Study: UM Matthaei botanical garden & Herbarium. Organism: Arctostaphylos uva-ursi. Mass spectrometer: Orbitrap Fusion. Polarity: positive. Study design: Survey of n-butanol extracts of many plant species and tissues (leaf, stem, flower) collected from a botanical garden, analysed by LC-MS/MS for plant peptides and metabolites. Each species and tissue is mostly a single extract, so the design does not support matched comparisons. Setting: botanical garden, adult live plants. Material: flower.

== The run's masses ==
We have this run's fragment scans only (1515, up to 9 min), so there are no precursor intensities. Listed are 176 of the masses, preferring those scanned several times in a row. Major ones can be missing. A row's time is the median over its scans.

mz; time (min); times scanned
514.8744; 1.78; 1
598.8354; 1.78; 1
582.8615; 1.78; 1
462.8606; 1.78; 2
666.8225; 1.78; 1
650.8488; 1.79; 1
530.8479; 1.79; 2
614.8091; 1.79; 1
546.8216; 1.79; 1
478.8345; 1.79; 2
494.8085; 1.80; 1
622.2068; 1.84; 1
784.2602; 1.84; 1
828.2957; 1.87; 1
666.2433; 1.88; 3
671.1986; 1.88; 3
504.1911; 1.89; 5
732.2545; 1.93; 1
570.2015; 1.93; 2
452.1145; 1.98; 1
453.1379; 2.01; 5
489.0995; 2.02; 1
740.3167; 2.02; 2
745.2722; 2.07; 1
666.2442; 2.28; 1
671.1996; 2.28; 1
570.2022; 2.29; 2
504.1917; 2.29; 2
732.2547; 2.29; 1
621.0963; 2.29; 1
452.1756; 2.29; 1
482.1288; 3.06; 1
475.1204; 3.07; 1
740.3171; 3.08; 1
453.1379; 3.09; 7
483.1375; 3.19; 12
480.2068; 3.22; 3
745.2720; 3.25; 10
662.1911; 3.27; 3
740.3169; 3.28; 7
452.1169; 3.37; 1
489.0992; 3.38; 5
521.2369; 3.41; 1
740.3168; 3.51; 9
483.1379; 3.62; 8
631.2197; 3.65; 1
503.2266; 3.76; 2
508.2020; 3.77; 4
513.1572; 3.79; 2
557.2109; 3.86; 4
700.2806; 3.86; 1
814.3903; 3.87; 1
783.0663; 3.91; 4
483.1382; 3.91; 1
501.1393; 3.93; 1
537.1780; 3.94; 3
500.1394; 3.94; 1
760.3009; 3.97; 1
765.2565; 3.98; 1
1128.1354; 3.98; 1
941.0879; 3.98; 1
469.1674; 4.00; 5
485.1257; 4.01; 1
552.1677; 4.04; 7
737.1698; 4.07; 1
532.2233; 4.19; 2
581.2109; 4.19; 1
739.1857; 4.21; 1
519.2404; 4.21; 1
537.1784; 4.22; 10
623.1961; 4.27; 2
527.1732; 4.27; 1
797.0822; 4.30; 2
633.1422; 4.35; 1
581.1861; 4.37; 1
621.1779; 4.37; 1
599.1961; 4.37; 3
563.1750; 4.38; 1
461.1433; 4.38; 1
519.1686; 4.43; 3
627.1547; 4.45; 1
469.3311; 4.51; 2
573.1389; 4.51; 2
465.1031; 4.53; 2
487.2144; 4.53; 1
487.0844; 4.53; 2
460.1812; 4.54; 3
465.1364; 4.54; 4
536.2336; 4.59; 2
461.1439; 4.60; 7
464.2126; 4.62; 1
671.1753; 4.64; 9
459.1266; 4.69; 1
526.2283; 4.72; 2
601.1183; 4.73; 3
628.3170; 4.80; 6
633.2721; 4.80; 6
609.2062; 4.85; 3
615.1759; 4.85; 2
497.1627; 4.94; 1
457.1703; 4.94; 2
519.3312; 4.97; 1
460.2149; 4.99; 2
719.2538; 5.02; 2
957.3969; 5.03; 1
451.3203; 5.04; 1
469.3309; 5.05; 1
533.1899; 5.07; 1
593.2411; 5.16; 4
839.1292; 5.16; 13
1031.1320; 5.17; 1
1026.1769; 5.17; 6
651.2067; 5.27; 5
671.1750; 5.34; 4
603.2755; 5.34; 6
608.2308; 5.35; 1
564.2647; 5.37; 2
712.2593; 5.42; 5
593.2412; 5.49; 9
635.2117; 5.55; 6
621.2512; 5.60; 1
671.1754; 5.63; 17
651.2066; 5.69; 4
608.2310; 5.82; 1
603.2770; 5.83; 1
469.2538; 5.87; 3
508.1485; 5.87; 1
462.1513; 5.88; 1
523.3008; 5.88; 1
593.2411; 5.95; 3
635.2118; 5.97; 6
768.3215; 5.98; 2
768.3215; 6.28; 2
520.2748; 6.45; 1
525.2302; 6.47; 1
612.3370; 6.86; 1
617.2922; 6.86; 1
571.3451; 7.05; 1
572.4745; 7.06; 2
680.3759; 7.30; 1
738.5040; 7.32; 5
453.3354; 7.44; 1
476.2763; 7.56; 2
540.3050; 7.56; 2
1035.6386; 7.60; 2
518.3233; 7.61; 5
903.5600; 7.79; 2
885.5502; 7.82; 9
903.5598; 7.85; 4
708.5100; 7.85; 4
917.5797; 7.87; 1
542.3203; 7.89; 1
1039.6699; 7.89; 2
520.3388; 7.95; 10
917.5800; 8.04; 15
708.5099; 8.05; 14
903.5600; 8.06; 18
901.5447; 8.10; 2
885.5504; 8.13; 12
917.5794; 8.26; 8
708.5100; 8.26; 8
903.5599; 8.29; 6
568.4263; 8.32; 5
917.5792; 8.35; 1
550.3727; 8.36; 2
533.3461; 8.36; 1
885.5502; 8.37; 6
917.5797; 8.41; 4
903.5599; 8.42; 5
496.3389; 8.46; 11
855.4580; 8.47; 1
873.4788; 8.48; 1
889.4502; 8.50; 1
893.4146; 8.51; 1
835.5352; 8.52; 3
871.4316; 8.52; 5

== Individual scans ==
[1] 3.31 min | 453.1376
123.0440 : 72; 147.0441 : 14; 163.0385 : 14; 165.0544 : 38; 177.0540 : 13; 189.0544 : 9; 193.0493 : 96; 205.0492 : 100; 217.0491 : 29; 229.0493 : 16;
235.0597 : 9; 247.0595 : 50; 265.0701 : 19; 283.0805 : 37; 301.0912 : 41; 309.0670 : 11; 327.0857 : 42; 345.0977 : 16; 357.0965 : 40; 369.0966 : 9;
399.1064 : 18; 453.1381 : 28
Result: Tentatively Catechin 6-C-glucoside, OCC1OC(c2c(O)cc3c(c2O)CC(O)C(c2ccc(O)c(O)c2)O3)C(O)C(O)C1O or a related isomer (C21H24O11, [M+H]+). (p = 0.51). Class: Flavonoids.
Annotated peaks: 123.0440 C7H7O2+; 147.0441 C9H7O2+; 163.0385 C9H7O3+; 165.0544 C9H9O3+; 177.0540 C10H9O3+; 189.0544 C11H9O3+; 193.0493 C10H9O4+; 205.0492 C11H9O4+; 217.0491 C12H9O4+; 229.0493 C13H9O4+; 235.0597 C12H11O5+; 247.0595 C13H11O5+; 265.0701 C13H13O6+ loss of C8H12O5; 283.0805 C13H15O7+ loss of C8H10O4; 301.0912 C13H17O8+ loss of C8H8O3; 327.0857 C18H15O6+; 345.0977 C18H17O7+ loss of C3H8O4; 357.0965 C19H17O7+; 369.0966 C20H17O7+; 399.1064 C21H19O8+ loss of 3 H2O; 453.1381 precursor
Ranked candidates for C21H24O11 [M+H]+: Catechin 6-C-glucoside, OCC1OC(c2c(O)cc3c(c2O)CC(O)C(c2ccc(O)c(O)c2)O3)C(O)C(O)C1O 0.14; epicatechin 8-C-beta-D-glucopyranoside, OCC1OC(c2c(O)cc(O)c3c2OC(c2ccc(O)c(O)c2)C(O)C3)C(O)C(O)C1O 0.06; O=C(Cc1ccc(O)c(O)c1)Cc1c(O)cc(O)c(C2OC(CO)C(O)C(O)C2O)c1O 0.04; none of these 0.76

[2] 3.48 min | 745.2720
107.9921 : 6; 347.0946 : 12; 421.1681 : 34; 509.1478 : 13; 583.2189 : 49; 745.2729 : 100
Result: Ion C28H50NaO21+, likely [M+Na]+ of C28H50O21; structure open. (p = 0.99). Class: Organooxygen compounds.
Annotated peaks: 347.0946 C12H20NaO10+; 421.1681 C16H30NaO11+; 509.1478 C18H30NaO15+; 583.2189 C22H40NaO16+ loss of C6H10O5; 745.2729 precursor

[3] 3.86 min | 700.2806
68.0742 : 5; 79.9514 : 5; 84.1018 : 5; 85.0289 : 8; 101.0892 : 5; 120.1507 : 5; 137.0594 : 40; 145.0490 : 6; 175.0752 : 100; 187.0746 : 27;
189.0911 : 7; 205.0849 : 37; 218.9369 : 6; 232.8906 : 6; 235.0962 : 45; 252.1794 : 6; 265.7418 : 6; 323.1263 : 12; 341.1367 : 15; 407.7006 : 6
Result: Tentatively COc1cc(C2Oc3c(OC)cc(C=CCOC4OC(CO)C(O)C(O)C4O)cc3C2CO)ccc1OC1OC(CO)C(O)C(O)C1O or a related isomer (C32H42O16, [M+NH4]+). This scan alone may not settle the call. (p = 0.52).
Annotated peaks: 85.0289 C4H5O2+; 137.0594 C8H9O2+; 145.0490 C6H9O4+; 175.0752 C11H11O2+; 187.0746 C12H11O2+; 189.0911 C12H13O2+; 235.0962 C13H15O4+

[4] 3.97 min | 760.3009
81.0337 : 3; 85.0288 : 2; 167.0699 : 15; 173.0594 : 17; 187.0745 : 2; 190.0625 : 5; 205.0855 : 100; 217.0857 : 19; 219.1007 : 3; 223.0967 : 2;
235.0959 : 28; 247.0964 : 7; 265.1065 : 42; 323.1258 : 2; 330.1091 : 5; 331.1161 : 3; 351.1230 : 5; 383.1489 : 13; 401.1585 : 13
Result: [M+NH4]+ of Eleutheroside E (C34H46O18); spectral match. COc1cc(C2OCC3C(c4cc(OC)c(OC5OC(CO)C(O)C(O)C5O)c(OC)c4)OCC23)cc(OC)c1OC1OC(CO)C(O)C(O)C1O No standard was run, so an isomer is possible. Class: Lignans, neolignans and related compounds > Lignan glycosides.
Annotated peaks: 167.0699 C9H11O3+; 173.0594 C11H9O2+; 205.0855 C12H13O3+; 217.0857 C13H13O3+; 219.1007 C13H15O3+; 235.0959 C13H15O4+; 247.0964 C14H15O4+; 265.1065 C14H17O5+; 351.1230 C21H19O5+; 383.1489 C22H23O6+; 401.1585 C22H25O7+

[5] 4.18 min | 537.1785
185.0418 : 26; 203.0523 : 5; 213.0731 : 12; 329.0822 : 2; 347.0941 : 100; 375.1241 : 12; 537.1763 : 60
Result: Ion C20H34NaO15+, likely [M+Na]+ of C20H34O15; structure open. (p = 0.84).
Annotated peaks: 185.0418 C6H10NaO5+; 203.0523 C6H12NaO6+; 213.0731 C8H14NaO5+; 347.0941 C12H20NaO10+ loss of C8H14O5; 537.1763 precursor

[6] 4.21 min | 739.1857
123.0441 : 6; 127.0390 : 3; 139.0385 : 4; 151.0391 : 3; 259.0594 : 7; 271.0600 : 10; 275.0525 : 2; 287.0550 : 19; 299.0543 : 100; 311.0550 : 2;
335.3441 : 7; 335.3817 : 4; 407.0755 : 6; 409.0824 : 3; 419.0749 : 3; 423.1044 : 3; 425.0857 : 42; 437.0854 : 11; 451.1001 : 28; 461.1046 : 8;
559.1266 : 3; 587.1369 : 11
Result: Tentatively OCC1OC(OC2C3c4c(O)cc(O)cc4OC2(c2ccc(O)c(O)c2)Oc2cc(O)c4c(c23)OC(c2ccc(O)c(O)c2)C(O)C4)C(O)C(O)C1O or a related isomer (C36H34O17, [M+H]+). (p = 0.52). Class: Flavonoids.
Annotated peaks: 123.0441 C7H7O2+; 259.0594 C14H11O5+; 271.0600 C15H11O5+; 287.0550 C15H11O6+; 299.0543 C16H11O6+; 407.0755 C22H15O8+; 425.0857 C22H17O9+; 437.0854 C23H17O9+; 587.1369 C35H23O9+
Ranked candidates for C36H34O17 [M+H]+: OCC1OC(OC2C3c4c(O)cc(O)cc4OC2(c2ccc(O)c(O)c2)Oc2cc(O)c4c(c23)OC(c2ccc(O)c(O)c2)C(O)C4)C(O)C(O)C1O 0.13; OCC1OC(Oc2cc(O)c3c(c2)OC2(c4ccc(O)c(O)c4)Oc4cc(O)c5c(c4C3C2O)OC(c2ccc(O)c(O)c2)C(O)C5)C(O)C(O)C1O (in silico) 0.04; none of these 0.83

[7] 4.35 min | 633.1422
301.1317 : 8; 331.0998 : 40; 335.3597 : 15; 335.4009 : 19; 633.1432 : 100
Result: [M+Na]+ of C27H30O16; probably RUTIN, CC1OC(OCC2OC(Oc3c(-c4ccc(O)c(O)c4)oc4cc(O)cc(O)c4c3=O)C(O)C(O)C2O)C(O)C(O)C1O or a near isomer.

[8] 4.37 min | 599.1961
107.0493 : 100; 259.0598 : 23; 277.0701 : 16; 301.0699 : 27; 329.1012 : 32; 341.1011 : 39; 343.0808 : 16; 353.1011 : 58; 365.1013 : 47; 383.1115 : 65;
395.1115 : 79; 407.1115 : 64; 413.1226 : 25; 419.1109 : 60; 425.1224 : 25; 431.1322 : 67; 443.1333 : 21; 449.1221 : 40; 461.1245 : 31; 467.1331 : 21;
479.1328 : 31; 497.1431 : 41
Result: Likely Phloretin + C-Hex, C-Hex, O=C(CCc1ccc(O)cc1)c1c(O)c(C2OC(CO)C(O)C(O)C2O)c(O)c(C2OC(CO)C(O)C(O)C2O)c1O (C27H34O15, [M+H]+). (p = 0.75). Class: Linear 1,3-diarylpropanoids.
Annotated peaks: 107.0493 C7H7O+ hydroxybenzyl; 259.0598 C14H11O5+; 277.0701 C14H13O6+; 301.0699 C16H13O6+; 329.1012 C18H17O6+; 341.1011 C19H17O6+; 343.0808 C18H15O7+; 419.1109 C24H19O7+; 431.1322 C22H23O9+ loss of C5H12O6; 449.1221 C25H21O8+; 467.1331 C25H23O9+; 479.1328 C26H23O9+; 497.1431 C26H25O10+
Ranked candidates for C27H34O15 [M+H]+: Phloretin + C-Hex, C-Hex, O=C(CCc1ccc(O)cc1)c1c(O)c(C2OC(CO)C(O)C(O)C2O)c(O)c(C2OC(CO)C(O)C(O)C2O)c1O 0.75; O=C(CCc1cc(C2OC(CO)C(O)C(O)C2O)c(O)c(C2OC(CO)C(O)C(O)C2O)c1)c1c(O)cc(O)cc1O 0.04; none of these 0.21

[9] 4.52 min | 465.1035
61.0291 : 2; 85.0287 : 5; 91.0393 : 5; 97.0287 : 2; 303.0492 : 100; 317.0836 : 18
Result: [M+H]+ of Hyperoside (C21H20O12); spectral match. O=c1c(OC2OC(CO)C(O)C(O)C2O)c(-c2ccc(O)c(O)c2)oc2cc(O)cc(O)c12 Ambiguous: Isoquercitroside (O=c1c(OC2OC(C(O)CO)C(O)C2O)c(-c2ccc(O)c(O)c2)oc2cc(O)cc(O)c12) fits too.
Annotated peaks: 61.0291 C2H5O2+; 85.0287 C4H5O2+; 91.0393 C3H7O3+; 97.0287 C5H5O2+; 303.0492 C15H11O7+ loss of C6H10O5

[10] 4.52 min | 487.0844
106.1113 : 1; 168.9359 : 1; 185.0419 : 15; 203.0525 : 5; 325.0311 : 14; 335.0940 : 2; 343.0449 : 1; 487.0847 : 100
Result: Comes out with scan 9, and the two masses fit one molecule, C21H20O12, as [M+H]+ there and [M+Na]+ here. From this scan alone: Tentatively Isoquercitroside, O=c1c(OC2OC(C(O)CO)C(O)C2O)c(-c2ccc(O)c(O)c2)oc2cc(O)cc(O)c12 or a related isomer (C21H20O12, [M+Na]+). (p = 0.65).
Annotated peaks: 185.0419 C6H10NaO5+; 203.0525 C6H12NaO6+; 325.0311 C15H10NaO7+ loss of C6H10O5; 343.0449 C17H11O8+ loss of C4H9NaO4; 487.0847 precursor
Ranked candidates for C21H20O12 [M+Na]+: Isoquercitroside, O=c1c(OC2OC(C(O)CO)C(O)C2O)c(-c2ccc(O)c(O)c2)oc2cc(O)cc(O)c12 0.16; Hyperoside, O=c1c(OC2OC(CO)C(O)C(O)C2O)c(-c2ccc(O)c(O)c2)oc2cc(O)cc(O)c12 0.05; none of these 0.79

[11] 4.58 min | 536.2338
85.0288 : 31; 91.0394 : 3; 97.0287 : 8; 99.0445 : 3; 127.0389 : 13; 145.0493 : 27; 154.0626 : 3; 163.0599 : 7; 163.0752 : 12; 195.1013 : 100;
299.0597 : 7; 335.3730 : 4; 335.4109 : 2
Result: Tentatively C=CCc1cc(OC)c(OC2OC(COC3OC(CO)C(O)C(O)C3O)C(O)C(O)C2O)c(OC)c1 or a related isomer (C23H34O13, [M+NH4]+). (p = 0.52).
Annotated peaks: 85.0288 C4H5O2+; 97.0287 C5H5O2+; 127.0389 C6H7O3+; 145.0493 C6H9O4+; 163.0599 C6H11O5+; 163.0752 C10H11O2+; 195.1013 C11H15O3+; 299.0597 C9H15O11+
Ranked candidates for C23H34O13 [M+NH4]+: C=CCc1cc(OC)c(OC2OC(COC3OC(CO)C(O)C(O)C3O)C(O)C(O)C2O)c(OC)c1 0.23; none of these 0.77

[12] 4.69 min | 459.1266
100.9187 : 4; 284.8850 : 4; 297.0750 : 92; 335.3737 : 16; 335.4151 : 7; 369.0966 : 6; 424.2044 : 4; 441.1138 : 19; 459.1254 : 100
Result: Tentatively Phloridzin, O=C(CCc1ccc(O)cc1)c1c(O)cc(O)cc1OC1OC(CO)C(O)C(O)C1O or a related isomer (C21H24O10, [M+Na]+). (p = 0.59).
Annotated peaks: 441.1138 C21H22NaO9+ loss of H2O; 459.1254 precursor

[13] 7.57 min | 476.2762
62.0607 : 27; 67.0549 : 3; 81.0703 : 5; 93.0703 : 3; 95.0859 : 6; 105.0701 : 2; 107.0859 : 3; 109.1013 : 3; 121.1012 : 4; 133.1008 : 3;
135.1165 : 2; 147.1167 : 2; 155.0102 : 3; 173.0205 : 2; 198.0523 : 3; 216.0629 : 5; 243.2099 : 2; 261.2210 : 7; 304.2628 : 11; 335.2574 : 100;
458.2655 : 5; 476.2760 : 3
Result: Lipid: LPE 18:3 (C23H42NO7P, [M+H]+). The chain is known only by its carbons and double bonds.
Annotated peaks: 62.0607 C2H8NO+; 81.0703 C6H9+; 95.0859 C7H11+; 121.1012 C9H13+; 216.0629 C5H15NO6P+; 261.2210 C18H29O+; 304.2628 C20H34NO+ loss of C3H9O6P; 335.2574 C21H35O3+ loss of C2H8NO4P; 458.2655 C23H41NO6P+ loss of H2O; 476.2760 precursor

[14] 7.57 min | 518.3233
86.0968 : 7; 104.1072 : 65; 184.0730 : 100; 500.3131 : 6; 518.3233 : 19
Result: Lipid: LPC 18:3 (C26H48NO7P, [M+H]+).
Annotated peaks: 86.0968 C5H12N+; 104.1072 C5H14NO+; 184.0730 C5H15NO4P+; 500.3131 C26H47NO6P+ loss of H2O; 518.3233 precursor

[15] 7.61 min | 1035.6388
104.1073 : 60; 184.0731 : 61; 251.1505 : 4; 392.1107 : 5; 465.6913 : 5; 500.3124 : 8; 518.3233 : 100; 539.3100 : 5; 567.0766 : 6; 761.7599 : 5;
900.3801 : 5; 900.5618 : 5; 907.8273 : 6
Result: Elutes with scan 14, and the two masses fit one molecule, C26H48NO7P, as [M+H]+ there and [2M+H]+ here. Likely the lipid LPC 18:3 (C26H48NO7P, [2M+H]+). This ion alone may not settle the call. (p = 0.82).
Annotated peaks: 104.1073 C5H14NO+; 184.0731 C5H15NO4P+; 392.1107 C15H23NO9P+; 500.3124 C26H47NO6P+; 518.3233 C26H49NO7P+

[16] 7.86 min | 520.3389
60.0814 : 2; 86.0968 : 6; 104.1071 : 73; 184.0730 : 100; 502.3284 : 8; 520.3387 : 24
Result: Lipid: LPC 18:2 (C26H50NO7P, [M+H]+). The chain is known only by its carbons and double bonds.
Annotated peaks: 86.0968 C5H12N+; 104.1071 C5H14NO+; 184.0730 C5H15NO4P+; 502.3284 C26H49NO6P+ loss of H2O; 520.3387 precursor

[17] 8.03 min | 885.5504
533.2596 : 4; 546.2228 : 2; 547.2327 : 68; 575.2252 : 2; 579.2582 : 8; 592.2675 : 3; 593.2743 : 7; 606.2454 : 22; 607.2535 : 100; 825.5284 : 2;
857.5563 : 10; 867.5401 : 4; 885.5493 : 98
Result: Tentatively Pheophytin-b, C=Cc1c(C)c2cc3nc(c4c5[nH]c(cc6nc(cc1[nH]2)C(C=O)=C6CC)c(C)c5C(=O)C4C(=O)OC)C(CCC(=O)OCC=C(C)CCCC(C)CCCC(C)CCCC(C)C)C3C or a related isomer (C55H72N4O6, [M+H]+). (p = 0.66). Class: Tetrapyrroles and derivatives.
Annotated peaks: 547.2327 C33H31N4O4+; 579.2582 C34H35N4O5+; 593.2743 C35H37N4O5+; 606.2454 C35H34N4O6+•; 607.2535 C35H35N4O6+; 857.5563 C54H73N4O5+ loss of CO; 867.5401 C55H71N4O5+ loss of H2O; 885.5493 precursor

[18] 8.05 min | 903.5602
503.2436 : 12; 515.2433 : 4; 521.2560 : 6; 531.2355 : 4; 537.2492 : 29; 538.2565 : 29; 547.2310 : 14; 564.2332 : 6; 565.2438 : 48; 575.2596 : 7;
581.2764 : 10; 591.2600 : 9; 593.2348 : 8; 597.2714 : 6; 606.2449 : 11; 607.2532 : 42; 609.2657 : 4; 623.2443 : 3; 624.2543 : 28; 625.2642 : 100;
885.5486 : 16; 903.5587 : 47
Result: Tentatively C=Cc1c(C)c2cc3nc(c4c5nc(cc6[nH]c(cc1[nH]2)c(C)c6CC)C(C)=C5C(=O)OC4(O)C(=O)OC)C(CCC(=O)OCC=C(C)CCCC(C)CCCC(C)CCCC(C)C)C3C or a related isomer (C55H74N4O7, [M+H]+). (p = 0.62). Class: Tetrapyrroles and derivatives.
Annotated peaks: 537.2492 C32H33N4O4+; 547.2310 C30H33N3O7+•; 565.2438 C33H33N4O5+; 581.2764 C34H37N4O5+; 591.2600 C35H35N4O5+; 597.2714 C34H37N4O6+; 606.2449 C35H34N4O6+•; 607.2532 C35H35N4O6+; 625.2642 C35H37N4O7+; 885.5486 C55H73N4O6+ loss of H2O; 903.5587 precursor

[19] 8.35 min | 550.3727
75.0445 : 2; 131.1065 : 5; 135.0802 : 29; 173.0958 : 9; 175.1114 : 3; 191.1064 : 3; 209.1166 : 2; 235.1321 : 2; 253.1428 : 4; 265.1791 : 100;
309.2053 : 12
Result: Tentatively CCCCOCCOCC(O)COc1ccc(C(C)(C)c2ccc(OCC(O)COCCCC)cc2)cc1 (C31H48O7, [M+NH4]+). (p = 0.65). Class: Benzene and substituted derivatives.
Annotated peaks: 131.1065 C7H15O2+; 135.0802 C9H11O+; 173.0958 C12H13O+; 253.1428 C14H21O4+; 265.1791 C16H25O3+; 309.2053 C18H29O4+
Ranked candidates for C31H48O7 [M+NH4]+: CCCCOCCOCC(O)COc1ccc(C(C)(C)c2ccc(OCC(O)COCCCC)cc2)cc1 0.65; CC(C)COCCOCC(O)COc1ccc(C(C)(C)c2ccc(OCC(O)COCC(C)C)cc2)cc1 (in silico) 0.03; none of these 0.32

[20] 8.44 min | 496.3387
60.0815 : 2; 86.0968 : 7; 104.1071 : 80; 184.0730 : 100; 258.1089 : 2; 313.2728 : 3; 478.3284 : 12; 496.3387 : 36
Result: Lipid: LPC 16:0 (C24H50NO7P, [M+H]+).
Annotated peaks: 86.0968 C5H12N+; 104.1071 C5H14NO+; 184.0730 C5H15NO4P+; 478.3284 C24H49NO6P+ loss of H2O; 496.3387 precursor

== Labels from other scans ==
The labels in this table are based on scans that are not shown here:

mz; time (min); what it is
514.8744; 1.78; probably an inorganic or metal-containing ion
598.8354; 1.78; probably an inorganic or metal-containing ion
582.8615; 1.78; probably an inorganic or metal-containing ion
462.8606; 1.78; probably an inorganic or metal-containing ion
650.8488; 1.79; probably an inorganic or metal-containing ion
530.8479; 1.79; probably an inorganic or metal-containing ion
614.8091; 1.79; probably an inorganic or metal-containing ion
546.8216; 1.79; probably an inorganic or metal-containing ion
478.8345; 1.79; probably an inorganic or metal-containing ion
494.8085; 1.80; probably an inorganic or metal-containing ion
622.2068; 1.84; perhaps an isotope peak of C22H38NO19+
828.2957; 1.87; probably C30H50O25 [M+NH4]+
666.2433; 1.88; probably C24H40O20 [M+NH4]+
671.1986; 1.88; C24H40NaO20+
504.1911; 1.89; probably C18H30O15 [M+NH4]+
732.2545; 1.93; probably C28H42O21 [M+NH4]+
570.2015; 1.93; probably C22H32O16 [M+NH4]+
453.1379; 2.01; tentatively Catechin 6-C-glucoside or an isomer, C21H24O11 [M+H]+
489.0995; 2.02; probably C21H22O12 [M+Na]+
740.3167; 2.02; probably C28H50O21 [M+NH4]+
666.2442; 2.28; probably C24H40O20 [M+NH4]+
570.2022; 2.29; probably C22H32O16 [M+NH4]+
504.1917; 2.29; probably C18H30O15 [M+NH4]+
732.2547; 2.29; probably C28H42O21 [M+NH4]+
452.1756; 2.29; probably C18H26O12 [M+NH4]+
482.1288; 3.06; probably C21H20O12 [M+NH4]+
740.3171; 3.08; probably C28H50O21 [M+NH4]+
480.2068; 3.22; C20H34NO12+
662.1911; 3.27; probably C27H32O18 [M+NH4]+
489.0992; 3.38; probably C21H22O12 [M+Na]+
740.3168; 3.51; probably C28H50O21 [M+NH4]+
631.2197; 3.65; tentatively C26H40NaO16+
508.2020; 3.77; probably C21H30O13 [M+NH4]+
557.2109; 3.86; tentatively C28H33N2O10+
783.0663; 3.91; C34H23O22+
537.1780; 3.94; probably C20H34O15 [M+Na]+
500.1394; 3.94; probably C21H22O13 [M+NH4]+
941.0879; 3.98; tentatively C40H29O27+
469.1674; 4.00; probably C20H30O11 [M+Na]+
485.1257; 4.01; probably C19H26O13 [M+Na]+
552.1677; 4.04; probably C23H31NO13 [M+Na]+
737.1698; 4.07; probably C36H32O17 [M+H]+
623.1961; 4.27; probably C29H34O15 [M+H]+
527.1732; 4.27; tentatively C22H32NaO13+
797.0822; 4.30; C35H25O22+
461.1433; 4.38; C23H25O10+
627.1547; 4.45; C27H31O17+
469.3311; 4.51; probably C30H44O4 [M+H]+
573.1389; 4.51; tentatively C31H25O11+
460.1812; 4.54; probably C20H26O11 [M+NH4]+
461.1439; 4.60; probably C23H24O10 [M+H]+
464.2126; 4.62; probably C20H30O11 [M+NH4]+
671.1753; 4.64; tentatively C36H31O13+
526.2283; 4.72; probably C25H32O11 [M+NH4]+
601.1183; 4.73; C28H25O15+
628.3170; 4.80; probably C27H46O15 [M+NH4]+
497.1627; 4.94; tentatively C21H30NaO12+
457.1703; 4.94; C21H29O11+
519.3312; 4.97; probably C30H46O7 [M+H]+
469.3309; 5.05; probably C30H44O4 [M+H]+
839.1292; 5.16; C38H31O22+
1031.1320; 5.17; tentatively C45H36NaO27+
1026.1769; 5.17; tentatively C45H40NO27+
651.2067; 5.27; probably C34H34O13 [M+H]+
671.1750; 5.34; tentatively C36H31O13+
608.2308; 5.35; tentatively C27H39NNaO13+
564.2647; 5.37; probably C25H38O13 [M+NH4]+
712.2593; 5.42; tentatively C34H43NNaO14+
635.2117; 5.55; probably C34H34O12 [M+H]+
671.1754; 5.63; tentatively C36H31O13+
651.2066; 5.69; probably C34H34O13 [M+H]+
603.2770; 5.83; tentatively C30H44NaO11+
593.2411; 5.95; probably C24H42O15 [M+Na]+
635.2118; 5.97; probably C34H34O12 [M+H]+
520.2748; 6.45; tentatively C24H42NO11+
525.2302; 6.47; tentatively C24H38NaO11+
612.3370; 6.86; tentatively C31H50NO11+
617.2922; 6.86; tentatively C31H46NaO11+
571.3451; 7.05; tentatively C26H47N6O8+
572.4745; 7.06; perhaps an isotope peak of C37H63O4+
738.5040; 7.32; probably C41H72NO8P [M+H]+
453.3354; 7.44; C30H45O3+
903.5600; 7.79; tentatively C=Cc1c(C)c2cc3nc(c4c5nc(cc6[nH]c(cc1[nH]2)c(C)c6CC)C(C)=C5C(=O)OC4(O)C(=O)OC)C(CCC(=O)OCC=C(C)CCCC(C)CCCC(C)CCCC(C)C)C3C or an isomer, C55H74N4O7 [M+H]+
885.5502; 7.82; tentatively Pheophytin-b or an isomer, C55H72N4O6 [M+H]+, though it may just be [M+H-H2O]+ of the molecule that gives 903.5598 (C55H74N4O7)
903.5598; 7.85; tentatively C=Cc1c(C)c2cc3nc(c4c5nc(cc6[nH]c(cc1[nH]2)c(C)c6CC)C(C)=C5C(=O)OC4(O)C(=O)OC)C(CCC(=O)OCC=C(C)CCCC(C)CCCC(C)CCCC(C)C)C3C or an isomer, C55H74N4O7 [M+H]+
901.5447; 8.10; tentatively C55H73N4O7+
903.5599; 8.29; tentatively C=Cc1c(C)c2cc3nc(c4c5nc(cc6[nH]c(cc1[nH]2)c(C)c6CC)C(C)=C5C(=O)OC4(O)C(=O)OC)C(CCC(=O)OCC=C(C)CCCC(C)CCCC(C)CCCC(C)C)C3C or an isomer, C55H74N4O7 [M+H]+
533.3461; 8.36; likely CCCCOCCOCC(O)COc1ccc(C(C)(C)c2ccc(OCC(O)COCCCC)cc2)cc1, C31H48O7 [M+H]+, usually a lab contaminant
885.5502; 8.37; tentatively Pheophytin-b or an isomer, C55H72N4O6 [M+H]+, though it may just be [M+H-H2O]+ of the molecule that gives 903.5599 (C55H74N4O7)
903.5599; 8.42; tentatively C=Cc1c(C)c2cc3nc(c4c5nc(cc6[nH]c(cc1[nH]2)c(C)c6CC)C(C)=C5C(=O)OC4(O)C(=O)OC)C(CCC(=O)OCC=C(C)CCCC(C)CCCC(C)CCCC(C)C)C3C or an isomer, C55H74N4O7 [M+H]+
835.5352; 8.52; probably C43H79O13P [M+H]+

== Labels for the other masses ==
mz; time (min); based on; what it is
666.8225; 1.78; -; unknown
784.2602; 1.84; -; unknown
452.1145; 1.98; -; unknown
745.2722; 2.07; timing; probably [M+Na]+ of the molecule that gives 740.3167 (C28H50O21)
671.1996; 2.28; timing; probably [M+Na]+ of the molecule that gives 666.2442 (C24H40O20)
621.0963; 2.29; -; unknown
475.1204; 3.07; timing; probably [M+Na]+ of the molecule that gives 453.1379 (tentatively Catechin 6-C-glucoside or an isomer)
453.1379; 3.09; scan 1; tentatively Catechin 6-C-glucoside or an isomer, C21H24O11 [M+H]+
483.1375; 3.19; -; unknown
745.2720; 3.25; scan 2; probably C28H50O21 [M+Na]+
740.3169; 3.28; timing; probably [M+NH4]+ of the molecule that gives 745.2720 (C28H50O21)
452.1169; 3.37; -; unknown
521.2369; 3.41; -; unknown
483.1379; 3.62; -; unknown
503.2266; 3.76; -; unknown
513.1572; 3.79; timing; probably [M+Na]+ of the molecule that gives 508.2020 (C21H30O13)
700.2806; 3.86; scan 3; tentatively COc1cc(C2Oc3c(OC)cc(C=CCOC4OC(CO)C(O)C(O)C4O)cc3C2CO)ccc1OC1OC(CO)C(O)C(O)C1O or an isomer, C32H42O16 [M+NH4]+
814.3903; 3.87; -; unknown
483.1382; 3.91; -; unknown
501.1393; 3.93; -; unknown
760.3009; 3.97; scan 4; putatively Eleutheroside E or an isomer, C34H46O18 [M+NH4]+
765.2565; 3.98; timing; probably [M+Na]+ of the molecule that gives 760.3009 (putatively Eleutheroside E or an isomer)
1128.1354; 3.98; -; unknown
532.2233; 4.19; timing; probably [M+NH4]+ of the molecule that gives 537.1784 (C20H34O15)
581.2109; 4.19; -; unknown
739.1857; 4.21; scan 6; tentatively OCC1OC(OC2C3c4c(O)cc(O)cc4OC2(c2ccc(O)c(O)c2)Oc2cc(O)c4c(c23)OC(c2ccc(O)c(O)c2)C(O)C4)C(O)C(O)C1O or an isomer, C36H34O17 [M+H]+
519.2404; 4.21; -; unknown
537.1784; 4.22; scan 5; probably C20H34O15 [M+Na]+
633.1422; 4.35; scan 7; likely RUTIN or an isomer, C27H30O16 [M+Na]+
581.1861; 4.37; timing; probably [M+H-H2O]+ of the molecule that gives 599.1961 (likely Phloretin + C-Hex, C-Hex)
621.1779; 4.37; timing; probably [M+Na]+ of the molecule that gives 599.1961 (likely Phloretin + C-Hex, C-Hex)
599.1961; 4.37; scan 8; likely Phloretin + C-Hex, C-Hex, C27H34O15 [M+H]+
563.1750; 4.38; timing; probably [M+H-2H2O]+ of the molecule that gives 599.1961 (likely Phloretin + C-Hex, C-Hex)
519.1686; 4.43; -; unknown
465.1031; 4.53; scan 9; putatively Hyperoside or an isomer, C21H20O12 [M+H]+
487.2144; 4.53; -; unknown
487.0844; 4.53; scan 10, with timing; tentatively Isoquercitroside or an isomer, C21H20O12 [M+Na]+, though it may just be [M+Na]+ of the molecule that gives 465.1031 (putatively Hyperoside or an isomer)
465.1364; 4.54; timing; probably [M+Na]+ of the molecule that gives 460.1812 (C20H26O11)
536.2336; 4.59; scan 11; tentatively C=CCc1cc(OC)c(OC2OC(COC3OC(CO)C(O)C(O)C3O)C(O)C(O)C2O)c(OC)c1 or an isomer, C23H34O13 [M+NH4]+
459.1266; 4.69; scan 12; tentatively Phloridzin or an isomer, C21H24O10 [M+Na]+
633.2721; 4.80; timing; probably [M+Na]+ of the molecule that gives 628.3170 (C27H46O15)
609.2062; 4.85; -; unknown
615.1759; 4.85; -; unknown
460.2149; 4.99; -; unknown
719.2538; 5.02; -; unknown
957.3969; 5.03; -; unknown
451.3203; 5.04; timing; probably [M+H-H2O]+ of the molecule that gives 469.3309 (C30H44O4)
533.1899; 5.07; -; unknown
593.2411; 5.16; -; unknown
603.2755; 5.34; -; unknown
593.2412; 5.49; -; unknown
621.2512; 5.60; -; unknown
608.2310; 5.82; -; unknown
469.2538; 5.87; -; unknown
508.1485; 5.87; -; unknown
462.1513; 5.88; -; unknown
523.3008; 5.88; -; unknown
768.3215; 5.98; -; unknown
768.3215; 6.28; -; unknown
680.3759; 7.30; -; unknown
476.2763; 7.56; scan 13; LPE 18:3, C23H42NO7P [M+H]+
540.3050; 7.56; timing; probably [M+Na]+ of the molecule that gives 518.3233 (LPC 18:3)
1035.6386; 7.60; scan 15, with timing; probably [2M+H]+ of the molecule that gives 518.3233 (LPC 18:3)
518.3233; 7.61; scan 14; LPC 18:3, C26H48NO7P [M+H]+
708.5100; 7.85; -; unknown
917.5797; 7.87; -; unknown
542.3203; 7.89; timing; probably [M+Na]+ of the molecule that gives 520.3388 (LPC 18:2)
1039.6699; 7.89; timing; probably [2M+H]+ of the molecule that gives 520.3388 (LPC 18:2)
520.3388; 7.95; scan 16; LPC 18:2, C26H50NO7P [M+H]+
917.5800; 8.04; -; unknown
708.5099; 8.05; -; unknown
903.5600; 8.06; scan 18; tentatively C=Cc1c(C)c2cc3nc(c4c5nc(cc6[nH]c(cc1[nH]2)c(C)c6CC)C(C)=C5C(=O)OC4(O)C(=O)OC)C(CCC(=O)OCC=C(C)CCCC(C)CCCC(C)CCCC(C)C)C3C or an isomer, C55H74N4O7 [M+H]+
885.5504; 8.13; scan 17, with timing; tentatively Pheophytin-b or an isomer, C55H72N4O6 [M+H]+, though it may just be [M+H-H2O]+ of the molecule that gives 903.5600 (C55H74N4O7)
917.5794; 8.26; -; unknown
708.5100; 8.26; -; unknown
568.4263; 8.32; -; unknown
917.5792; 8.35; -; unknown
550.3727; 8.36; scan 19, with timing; probably [M+NH4]+ of the molecule that gives 533.3461 (C31H48O7), usually a lab contaminant
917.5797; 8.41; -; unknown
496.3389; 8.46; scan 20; LPC 16:0, C24H50NO7P [M+H]+
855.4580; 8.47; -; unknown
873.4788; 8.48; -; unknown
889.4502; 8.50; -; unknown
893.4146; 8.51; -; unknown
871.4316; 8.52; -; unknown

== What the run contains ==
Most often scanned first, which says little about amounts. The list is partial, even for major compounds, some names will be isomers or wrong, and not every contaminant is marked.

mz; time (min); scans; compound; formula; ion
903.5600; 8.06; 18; tentatively C=Cc1c(C)c2cc3nc(c4c5nc(cc6[nH]c(cc1[nH]2)c(C)c6CC)C(C)=C5C(=O)OC4(O)C(=O)OC)C(CCC(=O)OCC=C(C)CCCC(C)CCCC(C)CCCC(C)C)C3C or an isomer; C55H74N4O7; [M+H]+
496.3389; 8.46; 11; LPC 16:0; C24H50NO7P; [M+H]+
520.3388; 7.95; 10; LPC 18:2; C26H50NO7P; [M+H]+
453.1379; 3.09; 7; tentatively Catechin 6-C-glucoside or an isomer; C21H24O11; [M+H]+
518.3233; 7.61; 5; LPC 18:3; C26H48NO7P; [M+H]+
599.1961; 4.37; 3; likely Phloretin + C-Hex, C-Hex; C27H34O15; [M+H]+
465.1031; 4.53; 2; putatively Hyperoside or an isomer; C21H20O12; [M+H]+
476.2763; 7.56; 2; LPE 18:3; C23H42NO7P; [M+H]+
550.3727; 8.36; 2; likely CCCCOCCOCC(O)COc1ccc(C(C)(C)c2ccc(OCC(O)COCCCC)cc2)cc1, usually a lab contaminant; C31H48O7; probably [M+NH4]+
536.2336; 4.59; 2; tentatively C=CCc1cc(OC)c(OC2OC(COC3OC(CO)C(O)C(O)C3O)C(O)C(O)C2O)c(OC)c1 or an isomer; C23H34O13; [M+NH4]+
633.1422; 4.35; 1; likely RUTIN or an isomer; C27H30O16; [M+Na]+
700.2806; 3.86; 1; tentatively COc1cc(C2Oc3c(OC)cc(C=CCOC4OC(CO)C(O)C(O)C4O)cc3C2CO)ccc1OC1OC(CO)C(O)C(O)C1O or an isomer; C32H42O16; [M+NH4]+
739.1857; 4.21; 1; tentatively OCC1OC(OC2C3c4c(O)cc(O)cc4OC2(c2ccc(O)c(O)c2)Oc2cc(O)c4c(c23)OC(c2ccc(O)c(O)c2)C(O)C4)C(O)C(O)C1O or an isomer; C36H34O17; [M+H]+
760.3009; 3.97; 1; putatively Eleutheroside E or an isomer; C34H46O18; [M+NH4]+
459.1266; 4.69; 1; tentatively Phloridzin or an isomer; C21H24O10; [M+Na]+